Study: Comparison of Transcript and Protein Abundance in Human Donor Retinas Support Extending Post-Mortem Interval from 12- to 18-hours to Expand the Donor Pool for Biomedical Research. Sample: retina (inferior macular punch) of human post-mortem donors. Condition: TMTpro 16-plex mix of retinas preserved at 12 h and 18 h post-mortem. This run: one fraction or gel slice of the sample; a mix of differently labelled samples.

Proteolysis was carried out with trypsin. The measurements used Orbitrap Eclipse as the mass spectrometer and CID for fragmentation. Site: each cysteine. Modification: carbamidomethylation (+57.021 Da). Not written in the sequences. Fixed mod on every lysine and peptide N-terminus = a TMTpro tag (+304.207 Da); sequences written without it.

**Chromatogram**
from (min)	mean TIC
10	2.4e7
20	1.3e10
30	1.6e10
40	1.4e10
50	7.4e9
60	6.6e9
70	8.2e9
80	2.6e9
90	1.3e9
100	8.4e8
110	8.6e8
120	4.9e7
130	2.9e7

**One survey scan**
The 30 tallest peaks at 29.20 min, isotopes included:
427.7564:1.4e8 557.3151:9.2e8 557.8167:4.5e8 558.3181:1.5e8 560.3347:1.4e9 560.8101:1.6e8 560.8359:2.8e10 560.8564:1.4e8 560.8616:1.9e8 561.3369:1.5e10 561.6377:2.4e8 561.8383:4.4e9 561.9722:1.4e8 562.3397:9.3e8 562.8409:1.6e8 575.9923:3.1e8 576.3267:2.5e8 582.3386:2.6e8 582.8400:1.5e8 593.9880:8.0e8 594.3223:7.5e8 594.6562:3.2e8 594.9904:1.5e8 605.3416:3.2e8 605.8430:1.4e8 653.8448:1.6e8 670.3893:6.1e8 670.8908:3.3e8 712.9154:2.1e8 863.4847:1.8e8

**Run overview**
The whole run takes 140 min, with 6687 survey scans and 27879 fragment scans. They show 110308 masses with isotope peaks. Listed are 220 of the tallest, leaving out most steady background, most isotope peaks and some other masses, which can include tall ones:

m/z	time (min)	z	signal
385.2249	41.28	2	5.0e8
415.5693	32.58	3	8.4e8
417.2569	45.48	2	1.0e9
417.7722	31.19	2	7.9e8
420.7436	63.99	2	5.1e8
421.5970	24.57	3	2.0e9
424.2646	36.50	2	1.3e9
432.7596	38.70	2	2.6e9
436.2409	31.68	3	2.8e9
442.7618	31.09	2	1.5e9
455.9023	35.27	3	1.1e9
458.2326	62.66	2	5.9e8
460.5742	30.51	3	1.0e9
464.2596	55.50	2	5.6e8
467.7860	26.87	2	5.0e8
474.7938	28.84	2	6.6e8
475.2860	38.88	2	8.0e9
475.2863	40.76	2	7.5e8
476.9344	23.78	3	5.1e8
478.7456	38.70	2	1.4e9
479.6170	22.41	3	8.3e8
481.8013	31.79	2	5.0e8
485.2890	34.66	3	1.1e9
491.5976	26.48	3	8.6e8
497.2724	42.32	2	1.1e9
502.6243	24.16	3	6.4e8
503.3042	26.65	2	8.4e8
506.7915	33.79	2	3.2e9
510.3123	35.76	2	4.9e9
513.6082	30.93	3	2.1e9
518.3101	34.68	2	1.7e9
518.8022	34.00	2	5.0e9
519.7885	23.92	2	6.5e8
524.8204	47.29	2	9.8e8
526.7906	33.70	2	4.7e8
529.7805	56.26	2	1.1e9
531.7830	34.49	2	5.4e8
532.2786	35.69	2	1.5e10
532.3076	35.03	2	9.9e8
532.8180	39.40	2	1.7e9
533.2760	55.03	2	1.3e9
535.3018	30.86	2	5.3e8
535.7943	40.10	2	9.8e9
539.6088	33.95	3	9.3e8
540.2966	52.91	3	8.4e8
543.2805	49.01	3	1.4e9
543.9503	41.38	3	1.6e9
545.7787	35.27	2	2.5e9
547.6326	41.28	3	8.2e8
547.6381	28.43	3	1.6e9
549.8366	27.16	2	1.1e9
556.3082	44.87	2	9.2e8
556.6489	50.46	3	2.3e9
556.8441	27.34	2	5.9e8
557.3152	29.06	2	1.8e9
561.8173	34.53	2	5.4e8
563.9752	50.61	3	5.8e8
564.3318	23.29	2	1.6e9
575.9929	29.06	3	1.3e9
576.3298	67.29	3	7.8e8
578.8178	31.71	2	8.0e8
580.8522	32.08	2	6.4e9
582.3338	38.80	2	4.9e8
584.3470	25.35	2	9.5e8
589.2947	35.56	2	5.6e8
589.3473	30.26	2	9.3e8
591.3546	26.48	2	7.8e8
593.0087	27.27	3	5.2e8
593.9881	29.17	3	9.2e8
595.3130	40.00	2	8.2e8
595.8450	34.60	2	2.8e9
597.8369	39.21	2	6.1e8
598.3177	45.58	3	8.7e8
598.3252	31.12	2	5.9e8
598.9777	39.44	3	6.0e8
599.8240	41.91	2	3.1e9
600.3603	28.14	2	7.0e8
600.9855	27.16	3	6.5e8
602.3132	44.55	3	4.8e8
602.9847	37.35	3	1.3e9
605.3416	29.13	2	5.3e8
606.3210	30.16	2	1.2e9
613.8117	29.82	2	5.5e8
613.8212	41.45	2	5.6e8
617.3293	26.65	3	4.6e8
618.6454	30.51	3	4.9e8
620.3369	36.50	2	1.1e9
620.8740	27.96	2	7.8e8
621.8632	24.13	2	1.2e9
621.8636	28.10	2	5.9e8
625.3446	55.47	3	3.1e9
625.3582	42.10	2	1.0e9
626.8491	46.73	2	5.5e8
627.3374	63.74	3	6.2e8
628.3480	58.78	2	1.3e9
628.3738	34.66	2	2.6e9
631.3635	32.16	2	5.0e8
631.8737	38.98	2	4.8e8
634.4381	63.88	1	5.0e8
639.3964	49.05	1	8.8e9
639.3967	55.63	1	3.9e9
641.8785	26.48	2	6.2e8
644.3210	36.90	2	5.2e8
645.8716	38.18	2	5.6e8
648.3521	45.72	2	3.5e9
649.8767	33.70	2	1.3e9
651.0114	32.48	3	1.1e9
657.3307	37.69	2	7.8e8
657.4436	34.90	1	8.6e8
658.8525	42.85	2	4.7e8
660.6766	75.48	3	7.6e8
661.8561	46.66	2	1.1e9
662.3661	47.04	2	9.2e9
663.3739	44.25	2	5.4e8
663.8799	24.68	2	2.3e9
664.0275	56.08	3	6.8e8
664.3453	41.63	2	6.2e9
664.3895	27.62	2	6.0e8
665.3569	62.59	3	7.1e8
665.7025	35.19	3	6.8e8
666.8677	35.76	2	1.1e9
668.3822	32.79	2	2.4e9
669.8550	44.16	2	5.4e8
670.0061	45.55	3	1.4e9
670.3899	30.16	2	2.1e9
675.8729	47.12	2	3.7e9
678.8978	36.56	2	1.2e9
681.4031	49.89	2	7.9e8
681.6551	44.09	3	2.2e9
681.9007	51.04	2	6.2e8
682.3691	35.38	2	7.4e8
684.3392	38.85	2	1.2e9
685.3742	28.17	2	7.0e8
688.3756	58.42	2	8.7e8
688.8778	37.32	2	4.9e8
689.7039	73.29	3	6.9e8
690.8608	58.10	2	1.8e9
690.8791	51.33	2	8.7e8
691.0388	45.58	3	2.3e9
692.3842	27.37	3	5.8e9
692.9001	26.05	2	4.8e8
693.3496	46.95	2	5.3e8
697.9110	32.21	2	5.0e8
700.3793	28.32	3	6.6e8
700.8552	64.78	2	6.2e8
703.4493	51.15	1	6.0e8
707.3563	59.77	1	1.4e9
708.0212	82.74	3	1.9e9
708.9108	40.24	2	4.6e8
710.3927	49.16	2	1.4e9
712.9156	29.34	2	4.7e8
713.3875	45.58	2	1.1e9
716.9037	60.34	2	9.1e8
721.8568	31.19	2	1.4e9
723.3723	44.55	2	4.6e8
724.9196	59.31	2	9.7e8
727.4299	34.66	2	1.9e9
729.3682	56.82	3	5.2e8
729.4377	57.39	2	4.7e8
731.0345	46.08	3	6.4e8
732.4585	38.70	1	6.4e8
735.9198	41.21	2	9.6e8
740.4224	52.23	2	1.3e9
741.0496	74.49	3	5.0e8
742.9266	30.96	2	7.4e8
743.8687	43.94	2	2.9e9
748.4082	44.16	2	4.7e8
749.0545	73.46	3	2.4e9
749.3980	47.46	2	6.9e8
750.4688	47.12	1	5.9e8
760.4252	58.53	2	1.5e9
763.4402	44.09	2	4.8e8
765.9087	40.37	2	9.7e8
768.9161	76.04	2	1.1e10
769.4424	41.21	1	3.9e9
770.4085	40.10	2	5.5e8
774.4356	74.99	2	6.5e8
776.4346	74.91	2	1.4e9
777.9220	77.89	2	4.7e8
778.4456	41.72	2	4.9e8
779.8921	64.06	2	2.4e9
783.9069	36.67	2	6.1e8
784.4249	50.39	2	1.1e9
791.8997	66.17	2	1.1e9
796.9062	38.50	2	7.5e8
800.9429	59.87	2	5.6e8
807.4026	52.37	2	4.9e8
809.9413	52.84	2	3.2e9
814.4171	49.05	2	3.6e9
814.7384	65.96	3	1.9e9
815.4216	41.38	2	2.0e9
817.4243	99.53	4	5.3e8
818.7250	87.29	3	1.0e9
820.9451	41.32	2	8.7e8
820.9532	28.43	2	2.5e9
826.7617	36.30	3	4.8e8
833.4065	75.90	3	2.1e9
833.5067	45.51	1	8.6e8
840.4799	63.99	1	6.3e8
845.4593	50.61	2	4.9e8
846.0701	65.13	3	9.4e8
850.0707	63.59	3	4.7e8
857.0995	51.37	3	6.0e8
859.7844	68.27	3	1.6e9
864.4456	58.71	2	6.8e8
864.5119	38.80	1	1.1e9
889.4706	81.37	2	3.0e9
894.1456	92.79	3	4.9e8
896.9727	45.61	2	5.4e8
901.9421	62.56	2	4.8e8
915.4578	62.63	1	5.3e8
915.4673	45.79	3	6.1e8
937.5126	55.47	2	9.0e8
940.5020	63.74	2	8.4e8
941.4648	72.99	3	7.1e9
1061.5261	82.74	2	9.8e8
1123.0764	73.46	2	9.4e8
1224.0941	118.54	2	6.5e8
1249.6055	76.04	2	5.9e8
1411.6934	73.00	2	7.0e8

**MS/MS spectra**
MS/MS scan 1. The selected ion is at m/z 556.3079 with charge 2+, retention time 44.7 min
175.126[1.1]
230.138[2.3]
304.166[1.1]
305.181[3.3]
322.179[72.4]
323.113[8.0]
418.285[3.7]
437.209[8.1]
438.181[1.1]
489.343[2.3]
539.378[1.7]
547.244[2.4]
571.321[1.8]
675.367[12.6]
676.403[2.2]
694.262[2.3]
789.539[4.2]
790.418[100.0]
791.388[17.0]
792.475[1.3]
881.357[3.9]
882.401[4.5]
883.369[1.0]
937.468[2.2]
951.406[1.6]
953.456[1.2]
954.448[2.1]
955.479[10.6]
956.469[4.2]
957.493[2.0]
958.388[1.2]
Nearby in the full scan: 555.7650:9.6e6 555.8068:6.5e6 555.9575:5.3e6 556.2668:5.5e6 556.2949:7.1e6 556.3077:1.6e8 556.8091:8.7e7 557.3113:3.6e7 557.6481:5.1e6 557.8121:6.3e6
Interpreted peaks: 322.179 (y2 +FR), 437.209 (y3 +D), 418.285 (b1 +L), 489.343 (b2 +A), 675.367 (b4 +AD), 790.418 (b5 +D), 937.468 (b6 +F), 304.166 (y2-18)
Match: LAADDFR [firm]

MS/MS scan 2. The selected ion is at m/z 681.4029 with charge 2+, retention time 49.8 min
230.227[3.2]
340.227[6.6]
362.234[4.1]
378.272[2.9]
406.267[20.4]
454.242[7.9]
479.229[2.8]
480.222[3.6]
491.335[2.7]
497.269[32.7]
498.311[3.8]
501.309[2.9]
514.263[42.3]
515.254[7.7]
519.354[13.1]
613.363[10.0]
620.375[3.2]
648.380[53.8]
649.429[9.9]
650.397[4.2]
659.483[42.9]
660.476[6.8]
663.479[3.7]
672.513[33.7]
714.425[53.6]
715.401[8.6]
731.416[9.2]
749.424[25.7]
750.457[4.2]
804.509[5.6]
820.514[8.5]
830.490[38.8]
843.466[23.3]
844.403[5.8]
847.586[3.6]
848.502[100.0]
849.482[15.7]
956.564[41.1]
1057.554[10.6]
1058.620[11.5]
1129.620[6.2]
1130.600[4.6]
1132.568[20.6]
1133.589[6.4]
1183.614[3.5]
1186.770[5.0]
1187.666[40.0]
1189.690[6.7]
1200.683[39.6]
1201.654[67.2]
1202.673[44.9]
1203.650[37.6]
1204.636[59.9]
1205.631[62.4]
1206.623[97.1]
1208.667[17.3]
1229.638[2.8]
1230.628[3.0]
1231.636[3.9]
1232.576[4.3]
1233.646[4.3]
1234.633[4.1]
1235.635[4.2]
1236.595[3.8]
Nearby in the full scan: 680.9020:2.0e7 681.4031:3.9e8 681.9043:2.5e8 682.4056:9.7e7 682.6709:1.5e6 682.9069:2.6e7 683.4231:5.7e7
Interpreted peaks: 613.363 (y5), 714.425 (y6 +T), 843.466 (y7 +E), 956.564 (y8 +L), 406.267 (b1 +T), 519.354 (b2 +L), 648.380 (b3 +E), 749.424 (b4 +T), 848.502 (b5 +V), 1058.620 (b7 +PL), 1187.666 (b8 +E), 497.269 (y4-17), 731.416 (b4-18), 830.490 (b5-18), 378.272 (a1), 491.335 (a2), 620.375 (a3), 820.514 (a5)
Match: TLETVPLER [firm]

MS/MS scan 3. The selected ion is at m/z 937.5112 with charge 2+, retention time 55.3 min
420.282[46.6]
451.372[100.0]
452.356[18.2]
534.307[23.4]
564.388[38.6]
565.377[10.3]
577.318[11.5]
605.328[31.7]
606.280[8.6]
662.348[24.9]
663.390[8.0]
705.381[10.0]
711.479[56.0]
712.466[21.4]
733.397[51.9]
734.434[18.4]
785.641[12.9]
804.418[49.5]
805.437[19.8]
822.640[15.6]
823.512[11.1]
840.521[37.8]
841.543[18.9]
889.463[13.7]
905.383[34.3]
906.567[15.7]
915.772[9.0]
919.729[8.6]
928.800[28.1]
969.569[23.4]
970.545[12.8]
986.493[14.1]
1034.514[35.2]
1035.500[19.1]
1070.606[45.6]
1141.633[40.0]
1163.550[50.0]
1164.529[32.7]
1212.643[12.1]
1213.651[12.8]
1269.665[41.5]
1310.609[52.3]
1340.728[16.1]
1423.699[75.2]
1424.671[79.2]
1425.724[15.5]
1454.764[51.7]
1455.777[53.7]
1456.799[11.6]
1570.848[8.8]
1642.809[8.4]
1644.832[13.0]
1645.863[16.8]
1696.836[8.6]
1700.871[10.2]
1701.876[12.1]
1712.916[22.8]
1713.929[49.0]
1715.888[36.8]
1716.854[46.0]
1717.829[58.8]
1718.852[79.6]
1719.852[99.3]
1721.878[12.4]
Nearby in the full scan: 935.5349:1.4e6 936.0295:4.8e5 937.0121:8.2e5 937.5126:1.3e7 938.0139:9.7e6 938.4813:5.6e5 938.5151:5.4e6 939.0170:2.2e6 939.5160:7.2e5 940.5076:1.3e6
Interpreted peaks: 564.388 (y2 +IK), 711.479 (y3 +F), 840.521 (y4 +E), 969.569 (y5 +E), 1070.606 (y6 +T), 1141.633 (y7 +A), 1212.643 (y8 +A), 1269.665 (y9 +G), 1340.728 (y10 +A), 1454.764 (y11 +N), 605.328 (b3 +DNA), 662.348 (b4 +G), 733.397 (b5 +A), 804.418 (b6 +A), 1034.514 (b8 +TE), 1163.550 (b9 +E), 1310.609 (b10 +F), 1423.699 (b11 +I), 823.512 (y4-17), 577.318 (a3), 705.381 (a5), 1035.500 (b8+i), 1213.651 (y8+i), 1455.777 (y11+i), 1456.799 (y11+2i)
Match: DNAGAATEEFIK [firm]

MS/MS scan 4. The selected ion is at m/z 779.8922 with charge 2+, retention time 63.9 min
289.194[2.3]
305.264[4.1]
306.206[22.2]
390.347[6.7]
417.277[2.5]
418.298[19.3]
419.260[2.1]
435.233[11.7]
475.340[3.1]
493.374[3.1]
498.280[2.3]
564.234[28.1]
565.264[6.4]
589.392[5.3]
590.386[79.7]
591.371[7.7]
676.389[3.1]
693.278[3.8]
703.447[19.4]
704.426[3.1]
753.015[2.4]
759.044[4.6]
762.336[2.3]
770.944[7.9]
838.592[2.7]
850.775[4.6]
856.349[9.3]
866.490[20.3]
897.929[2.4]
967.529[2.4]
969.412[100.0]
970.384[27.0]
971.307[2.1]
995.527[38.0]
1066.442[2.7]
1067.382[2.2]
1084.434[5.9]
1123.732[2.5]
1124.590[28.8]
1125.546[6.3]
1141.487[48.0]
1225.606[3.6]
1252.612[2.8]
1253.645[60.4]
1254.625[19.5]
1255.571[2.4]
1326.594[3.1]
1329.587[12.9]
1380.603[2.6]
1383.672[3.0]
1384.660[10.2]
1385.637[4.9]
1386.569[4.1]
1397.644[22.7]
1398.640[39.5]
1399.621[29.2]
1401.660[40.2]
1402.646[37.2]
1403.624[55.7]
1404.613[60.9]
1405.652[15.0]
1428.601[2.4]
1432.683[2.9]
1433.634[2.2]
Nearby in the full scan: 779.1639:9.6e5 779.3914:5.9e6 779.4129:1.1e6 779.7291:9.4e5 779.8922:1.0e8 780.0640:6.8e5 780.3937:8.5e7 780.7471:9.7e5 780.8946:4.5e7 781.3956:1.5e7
Interpreted peaks: 564.234 (y4), 693.278 (y5 +E), 856.349 (y6 +Y), 969.412 (y7 +L), 1084.434 (y8 +D), 1141.487 (y9 +G), 418.298 (b1 +L), 703.447 (b4 +GDL), 866.490 (b5 +Y), 995.527 (b6 +E), 1124.590 (b7 +E), 1253.645 (b8 +E), 1384.660 (b9 +M), 1066.442 (y8-18), 967.529 (a6)
Match: LGDLYEEEMR [firm]

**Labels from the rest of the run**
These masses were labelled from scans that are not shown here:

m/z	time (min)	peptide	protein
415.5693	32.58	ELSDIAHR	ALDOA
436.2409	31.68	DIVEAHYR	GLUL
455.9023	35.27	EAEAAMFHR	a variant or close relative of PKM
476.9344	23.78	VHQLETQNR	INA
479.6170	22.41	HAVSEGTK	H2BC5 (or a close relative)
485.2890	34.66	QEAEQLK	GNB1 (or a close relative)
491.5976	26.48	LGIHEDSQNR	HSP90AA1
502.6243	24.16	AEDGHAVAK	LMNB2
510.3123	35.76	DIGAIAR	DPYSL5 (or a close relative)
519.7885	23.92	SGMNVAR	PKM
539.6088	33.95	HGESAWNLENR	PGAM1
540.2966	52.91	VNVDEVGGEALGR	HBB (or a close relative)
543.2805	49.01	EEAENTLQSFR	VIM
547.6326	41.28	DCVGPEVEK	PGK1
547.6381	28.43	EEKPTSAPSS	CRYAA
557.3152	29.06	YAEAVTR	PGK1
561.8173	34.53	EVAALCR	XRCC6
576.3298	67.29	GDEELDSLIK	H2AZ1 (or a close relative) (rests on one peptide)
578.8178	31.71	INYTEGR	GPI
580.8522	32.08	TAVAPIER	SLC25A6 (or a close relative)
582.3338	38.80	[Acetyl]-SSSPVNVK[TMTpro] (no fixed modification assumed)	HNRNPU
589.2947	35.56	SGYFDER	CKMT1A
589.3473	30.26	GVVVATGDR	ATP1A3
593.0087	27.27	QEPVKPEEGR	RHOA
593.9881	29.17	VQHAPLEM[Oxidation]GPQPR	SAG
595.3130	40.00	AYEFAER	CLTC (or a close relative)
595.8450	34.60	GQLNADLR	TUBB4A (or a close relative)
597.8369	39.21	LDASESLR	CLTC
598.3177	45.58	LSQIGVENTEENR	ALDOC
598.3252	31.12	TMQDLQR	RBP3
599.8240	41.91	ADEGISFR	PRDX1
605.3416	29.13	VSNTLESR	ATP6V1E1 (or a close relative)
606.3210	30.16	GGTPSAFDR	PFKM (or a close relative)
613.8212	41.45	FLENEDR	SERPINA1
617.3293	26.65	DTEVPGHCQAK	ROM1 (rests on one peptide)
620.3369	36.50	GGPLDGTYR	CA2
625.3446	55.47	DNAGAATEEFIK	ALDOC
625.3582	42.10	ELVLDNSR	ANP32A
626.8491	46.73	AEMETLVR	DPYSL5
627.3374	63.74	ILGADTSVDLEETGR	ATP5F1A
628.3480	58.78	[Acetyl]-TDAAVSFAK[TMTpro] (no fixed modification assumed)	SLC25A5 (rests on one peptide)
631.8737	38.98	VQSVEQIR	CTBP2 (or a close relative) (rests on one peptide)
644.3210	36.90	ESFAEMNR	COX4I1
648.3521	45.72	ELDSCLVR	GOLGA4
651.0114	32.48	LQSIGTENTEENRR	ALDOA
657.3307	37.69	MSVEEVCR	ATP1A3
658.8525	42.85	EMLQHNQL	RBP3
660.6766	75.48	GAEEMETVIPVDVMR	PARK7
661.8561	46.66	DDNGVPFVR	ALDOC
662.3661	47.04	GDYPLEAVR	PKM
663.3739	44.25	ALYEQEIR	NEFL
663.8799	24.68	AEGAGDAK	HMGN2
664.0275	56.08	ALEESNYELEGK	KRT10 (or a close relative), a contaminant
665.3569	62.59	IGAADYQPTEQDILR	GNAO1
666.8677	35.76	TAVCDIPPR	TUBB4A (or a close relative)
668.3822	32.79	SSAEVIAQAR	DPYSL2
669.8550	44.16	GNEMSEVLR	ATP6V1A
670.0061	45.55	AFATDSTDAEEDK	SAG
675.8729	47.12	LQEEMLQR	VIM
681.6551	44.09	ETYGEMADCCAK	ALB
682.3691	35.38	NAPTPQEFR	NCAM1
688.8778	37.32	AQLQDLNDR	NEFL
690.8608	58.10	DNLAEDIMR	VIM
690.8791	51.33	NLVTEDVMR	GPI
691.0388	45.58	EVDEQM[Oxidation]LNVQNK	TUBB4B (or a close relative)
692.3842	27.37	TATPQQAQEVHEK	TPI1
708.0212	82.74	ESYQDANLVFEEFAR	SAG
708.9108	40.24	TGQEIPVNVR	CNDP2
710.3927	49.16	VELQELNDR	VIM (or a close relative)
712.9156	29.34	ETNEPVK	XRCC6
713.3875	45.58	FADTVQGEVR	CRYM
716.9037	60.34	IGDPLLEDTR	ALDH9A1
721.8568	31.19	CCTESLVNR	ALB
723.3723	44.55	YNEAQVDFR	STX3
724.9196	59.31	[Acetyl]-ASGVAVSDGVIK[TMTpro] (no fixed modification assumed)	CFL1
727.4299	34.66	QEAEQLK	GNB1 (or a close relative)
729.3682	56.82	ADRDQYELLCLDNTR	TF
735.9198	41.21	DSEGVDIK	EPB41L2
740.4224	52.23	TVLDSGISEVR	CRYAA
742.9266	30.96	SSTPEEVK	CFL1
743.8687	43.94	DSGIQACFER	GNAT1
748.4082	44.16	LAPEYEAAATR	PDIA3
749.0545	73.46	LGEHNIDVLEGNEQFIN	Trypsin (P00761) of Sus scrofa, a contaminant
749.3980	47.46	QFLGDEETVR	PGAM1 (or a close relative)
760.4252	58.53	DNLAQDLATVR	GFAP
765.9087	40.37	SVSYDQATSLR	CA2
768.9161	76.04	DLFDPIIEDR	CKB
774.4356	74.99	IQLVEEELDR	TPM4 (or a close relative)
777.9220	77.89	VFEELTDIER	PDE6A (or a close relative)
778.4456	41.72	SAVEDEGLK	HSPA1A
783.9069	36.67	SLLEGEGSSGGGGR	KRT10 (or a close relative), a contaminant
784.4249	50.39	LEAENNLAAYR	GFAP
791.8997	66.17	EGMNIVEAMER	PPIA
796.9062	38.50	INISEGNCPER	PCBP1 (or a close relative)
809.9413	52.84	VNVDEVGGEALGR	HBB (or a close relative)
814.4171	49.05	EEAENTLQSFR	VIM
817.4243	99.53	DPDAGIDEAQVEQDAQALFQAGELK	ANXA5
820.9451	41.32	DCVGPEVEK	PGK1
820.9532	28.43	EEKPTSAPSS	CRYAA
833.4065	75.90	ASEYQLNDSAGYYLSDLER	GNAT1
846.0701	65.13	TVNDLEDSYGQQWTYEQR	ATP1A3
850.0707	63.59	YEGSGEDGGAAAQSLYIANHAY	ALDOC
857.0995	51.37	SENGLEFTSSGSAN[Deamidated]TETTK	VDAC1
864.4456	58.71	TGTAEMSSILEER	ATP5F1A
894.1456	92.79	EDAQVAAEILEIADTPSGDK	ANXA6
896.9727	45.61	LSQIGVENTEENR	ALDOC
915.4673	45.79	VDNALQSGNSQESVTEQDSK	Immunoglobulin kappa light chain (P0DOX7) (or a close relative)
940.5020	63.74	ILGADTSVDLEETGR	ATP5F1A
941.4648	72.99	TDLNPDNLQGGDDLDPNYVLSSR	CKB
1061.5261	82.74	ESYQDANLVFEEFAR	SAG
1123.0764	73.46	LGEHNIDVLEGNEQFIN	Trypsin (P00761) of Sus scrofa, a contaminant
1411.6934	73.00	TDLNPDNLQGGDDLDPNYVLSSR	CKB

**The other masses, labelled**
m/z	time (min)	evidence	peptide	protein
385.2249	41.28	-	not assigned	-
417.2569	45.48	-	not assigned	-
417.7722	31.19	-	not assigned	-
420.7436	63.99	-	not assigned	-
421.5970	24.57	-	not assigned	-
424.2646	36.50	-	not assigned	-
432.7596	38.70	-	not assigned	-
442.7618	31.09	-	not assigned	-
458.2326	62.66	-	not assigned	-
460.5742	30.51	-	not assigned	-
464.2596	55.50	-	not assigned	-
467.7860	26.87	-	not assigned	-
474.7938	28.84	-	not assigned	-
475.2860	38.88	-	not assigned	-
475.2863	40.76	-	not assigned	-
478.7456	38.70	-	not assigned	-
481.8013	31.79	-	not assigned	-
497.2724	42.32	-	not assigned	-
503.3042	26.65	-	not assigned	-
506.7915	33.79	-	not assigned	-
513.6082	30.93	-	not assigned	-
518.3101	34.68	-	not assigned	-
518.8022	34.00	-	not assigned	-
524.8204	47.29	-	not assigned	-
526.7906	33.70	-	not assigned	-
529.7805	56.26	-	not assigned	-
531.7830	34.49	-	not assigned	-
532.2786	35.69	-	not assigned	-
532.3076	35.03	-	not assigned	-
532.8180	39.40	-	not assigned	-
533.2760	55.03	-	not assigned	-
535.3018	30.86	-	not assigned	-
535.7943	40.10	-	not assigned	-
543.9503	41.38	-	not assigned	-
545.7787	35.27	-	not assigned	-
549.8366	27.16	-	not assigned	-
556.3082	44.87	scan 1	LAADDFR	KRT10 (or a close relative), a contaminant
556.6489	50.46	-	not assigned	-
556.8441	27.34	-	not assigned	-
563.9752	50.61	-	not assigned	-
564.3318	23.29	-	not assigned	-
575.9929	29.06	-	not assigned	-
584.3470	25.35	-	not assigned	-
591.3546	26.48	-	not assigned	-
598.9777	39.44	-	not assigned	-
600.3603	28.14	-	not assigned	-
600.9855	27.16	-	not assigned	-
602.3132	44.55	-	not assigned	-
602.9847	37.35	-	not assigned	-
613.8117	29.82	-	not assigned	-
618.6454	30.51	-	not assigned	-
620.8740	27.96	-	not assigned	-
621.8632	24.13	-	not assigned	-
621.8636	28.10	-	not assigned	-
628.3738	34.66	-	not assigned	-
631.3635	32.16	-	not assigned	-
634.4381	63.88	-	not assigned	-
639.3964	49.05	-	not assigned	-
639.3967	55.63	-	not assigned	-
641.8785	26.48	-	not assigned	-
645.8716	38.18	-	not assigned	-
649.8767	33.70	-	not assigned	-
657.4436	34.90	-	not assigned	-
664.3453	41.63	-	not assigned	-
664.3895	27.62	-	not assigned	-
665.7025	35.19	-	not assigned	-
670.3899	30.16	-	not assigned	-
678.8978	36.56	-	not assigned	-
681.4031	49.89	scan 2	TLETVPLER	HNRNPA2B1
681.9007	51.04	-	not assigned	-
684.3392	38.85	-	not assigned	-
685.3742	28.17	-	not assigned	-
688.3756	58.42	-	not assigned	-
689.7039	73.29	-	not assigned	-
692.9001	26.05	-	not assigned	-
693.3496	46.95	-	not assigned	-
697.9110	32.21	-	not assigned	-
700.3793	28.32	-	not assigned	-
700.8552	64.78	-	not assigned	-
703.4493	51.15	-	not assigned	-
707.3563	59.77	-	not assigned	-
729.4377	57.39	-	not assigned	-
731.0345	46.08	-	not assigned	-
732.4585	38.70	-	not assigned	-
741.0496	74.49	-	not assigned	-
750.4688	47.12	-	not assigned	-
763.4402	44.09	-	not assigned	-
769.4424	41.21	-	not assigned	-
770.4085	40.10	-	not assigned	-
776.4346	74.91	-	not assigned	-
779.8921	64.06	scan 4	LGDLYEEEMR	VIM
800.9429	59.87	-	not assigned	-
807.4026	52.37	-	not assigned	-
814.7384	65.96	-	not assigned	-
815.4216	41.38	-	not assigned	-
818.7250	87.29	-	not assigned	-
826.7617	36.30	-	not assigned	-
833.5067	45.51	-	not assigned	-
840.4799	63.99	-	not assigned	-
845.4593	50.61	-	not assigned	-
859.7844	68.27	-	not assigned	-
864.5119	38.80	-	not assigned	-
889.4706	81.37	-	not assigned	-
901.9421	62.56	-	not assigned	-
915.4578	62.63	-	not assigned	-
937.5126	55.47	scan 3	DNAGAATEEFIK	ALDOC
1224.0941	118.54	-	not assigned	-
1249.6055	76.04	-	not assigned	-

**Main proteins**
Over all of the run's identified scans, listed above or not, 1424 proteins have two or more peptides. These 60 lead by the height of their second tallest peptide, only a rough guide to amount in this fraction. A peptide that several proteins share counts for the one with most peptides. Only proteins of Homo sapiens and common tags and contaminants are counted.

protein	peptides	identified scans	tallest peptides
Creatine kinase B-type (CKB, P12277)	22	56	1.1e10 7.1e9 3.8e8
Triosephosphate isomerase (TPI1, P60174)	9	15	5.8e9 4.9e9 8.3e7
Vimentin (VIM, P08670)	22	51	3.7e9 3.6e9 2.4e9
Fructose-bisphosphate aldolase C (ALDOC, P09972)	12	26	3.5e9 3.1e9 1.1e9
Guanine nucleotide-binding protein G(t) subunit alpha-1 (GNAT1, P11488)	8	24	2.9e9 2.1e9 4.4e7
S-arrestin (SAG, P10523)	13	53	1.9e9 1.4e9 9.2e8
Albumin (ALB, P02768)	14	33	2.2e9 1.4e9 1.8e8
Alpha-crystallin A chain (CRYAA, P02489)	4	10	2.5e9 1.4e9 1.3e9
Tubulin beta-4A chain (TUBB4A, P04350)	21	68	2.8e9 1.1e9 4.4e8
Pyruvate kinase PKM (PKM, P14618)	21	40	9.2e9 1.1e9 6.5e8
Glial fibrillary acidic protein (GFAP, P14136)	9	13	1.5e9 1.1e9 1.4e8
Carbonic anhydrase 2 (CA2, P00918)	9	14	1.1e9 9.7e8 1.7e8
Peptidyl-prolyl cis-trans isomerase A (PPIA, P62937)	4	12	1.1e9 9.4e8 8.5e7
Sodium/potassium-transporting ATPase subunit alpha-3 (ATP1A3, P13637)	17	26	9.4e8 9.3e8 7.8e8
Phosphoglycerate kinase 1 (PGK1, P00558)	5	8	1.8e9 8.7e8 3.0e7
Fructose-bisphosphate aldolase A (ALDOA, P04075)	8	12	1.1e9 8.4e8 3.9e8
Histone H2B type 1-D (H2BC5, P58876) (or a close relative)	3	6	2.8e10 8.3e8 1.2e7
Glucose-6-phosphate isomerase (GPI, P06744)	3	5	8.7e8 8.0e8 6.3e7
Cofilin-1 (CFL1, P23528)	6	8	9.7e8 7.4e8 1.9e8
Neural cell adhesion molecule 1 (NCAM1, P13591)	10	13	7.4e8 6.9e8 2.8e8
Phosphoglycerate mutase 1 (PGAM1, P18669)	9	12	9.3e8 6.9e8 2.1e8
ATP synthase F(1) complex subunit alpha, mitochondrial (ATP5F1A, P25705)	10	52	8.4e8 6.8e8 1.2e8
Keratin, type I cytoskeletal 10 (KRT10, P13645), a common contaminant	12	13	9.2e8 6.8e8 6.5e8
Clathrin heavy chain 1 (CLTC, Q00610)	18	20	8.2e8 6.1e8 1.6e8
Dihydropyrimidinase-related protein 5 (DPYSL5, Q9BPU6)	8	11	4.9e9 5.5e8 3.1e8
Annexin A6 (ANXA6, P08133)	12	20	6.5e8 4.9e8 3.8e8
Neurofilament light polypeptide (NEFL, P07196)	6	7	5.4e8 4.9e8 4.0e8
Retinol-binding protein 3 (RBP3, P10745)	19	27	5.9e8 4.7e8 3.4e8
X-ray repair cross-complementing protein 6 (XRCC6, P12956)	5	6	5.4e8 4.7e8 7.9e7
Band 4.1-like protein 2 (EPB41L2, O43491)	13	16	9.6e8 4.4e8 3.1e8
Glutamine synthetase (GLUL, P15104)	7	10	2.8e9 4.3e8 1.0e7
Alpha-internexin (INA, Q16352)	6	6	5.1e8 4.1e8 5.8e7
Microtubule-associated protein 1B (MAP1B, P46821)	32	48	4.2e8 4.0e8 3.4e8
4-trimethylaminobutyraldehyde dehydrogenase (ALDH9A1, P49189)	7	14	9.1e8 3.9e8 2.8e8
Heat shock cognate 71 kDa protein (HSPA8, P11142)	11	13	4.5e8 3.8e8 3.5e8
V-type proton ATPase subunit B, brain isoform (ATP6V1B2, P21281)	7	11	4.6e8 3.7e8 2.0e8
Spectrin alpha chain, non-erythrocytic 1 (SPTAN1, Q13813)	46	93	4.1e8 3.5e8 3.4e8
Actin, cytoplasmic 2 (ACTG1, P63261)	10	12	2.8e9 3.5e8 8.4e7
Poly(rC)-binding protein 1 (PCBP1, Q15365)	7	33	7.5e8 3.4e8 4.0e7
Spectrin beta chain, non-erythrocytic 1 (SPTBN1, Q01082)	27	76	3.6e8 3.2e8 3.0e8
Lamin-B2 (LMNB2, Q03252)	11	16	6.4e8 3.2e8 3.2e8
Vesicle-fusing ATPase (NSF, P46459)	6	8	3.5e8 3.2e8 2.2e8
Heat shock 70 kDa protein 1A (HSPA1A, P0DMV8)	2	3	4.9e8 3.2e8
Annexin A5 (ANXA5, P08758)	8	15	5.3e8 3.1e8 2.2e8
Non-selective voltage-gated ion channel VDAC1 (VDAC1, P21796)	9	38	6.0e8 3.0e8 1.6e8
14-3-3 protein gamma (YWHAG, P61981)	6	11	3.0e8 2.8e8 1.1e8
Neurofilament medium polypeptide (NEFM, P07197)	10	10	4.3e8 2.8e8 2.3e8
V-type proton ATPase subunit E 1 (ATP6V1E1, P36543)	4	7	5.3e8 2.7e8 2.6e7
Serotransferrin (TF, P02787)	5	32	5.2e8 2.6e8 5.8e7
Guanine nucleotide-binding protein G(I)/G(S)/G(T) subunit beta-1 (GNB1, P62873)	11	13	1.1e9 2.6e8 2.6e8
Heterogeneous nuclear ribonucleoprotein K (HNRNPK, P61978)	8	11	2.6e8 2.6e8 1.5e8
Microtubule-associated protein 2 (MAP2, P11137)	18	27	2.7e8 2.4e8 4.6e7
Dihydropyrimidinase-related protein 2 (DPYSL2, Q16555)	5	18	2.4e9 2.2e8 1.2e8
Soluble lamin-associated protein of 75 kDa (FAM169A, Q9Y6X4)	9	17	2.3e8 2.2e8 1.1e8
Heterogeneous nuclear ribonucleoproteins A2/B1 (HNRNPA2B1, P22626)	9	16	7.9e8 2.2e8 8.9e7
Stress-70 protein, mitochondrial (HSPA9, P38646)	7	11	3.2e8 2.2e8 8.0e7
Septin-7 (SEPTIN7, Q16181)	6	10	2.6e8 2.2e8 1.7e8
ATP-dependent 6-phosphofructokinase, muscle type (PFKM, P08237)	5	5	1.2e9 2.2e8 2.8e7
Tubulin alpha-1A chain (TUBA1A, Q71U36) (or a close relative)	9	26	4.4e8 2.1e8 1.5e8
Heat shock protein HSP 90-beta (HSP90AB1, P08238)	6	8	2.6e8 2.1e8 2.6e7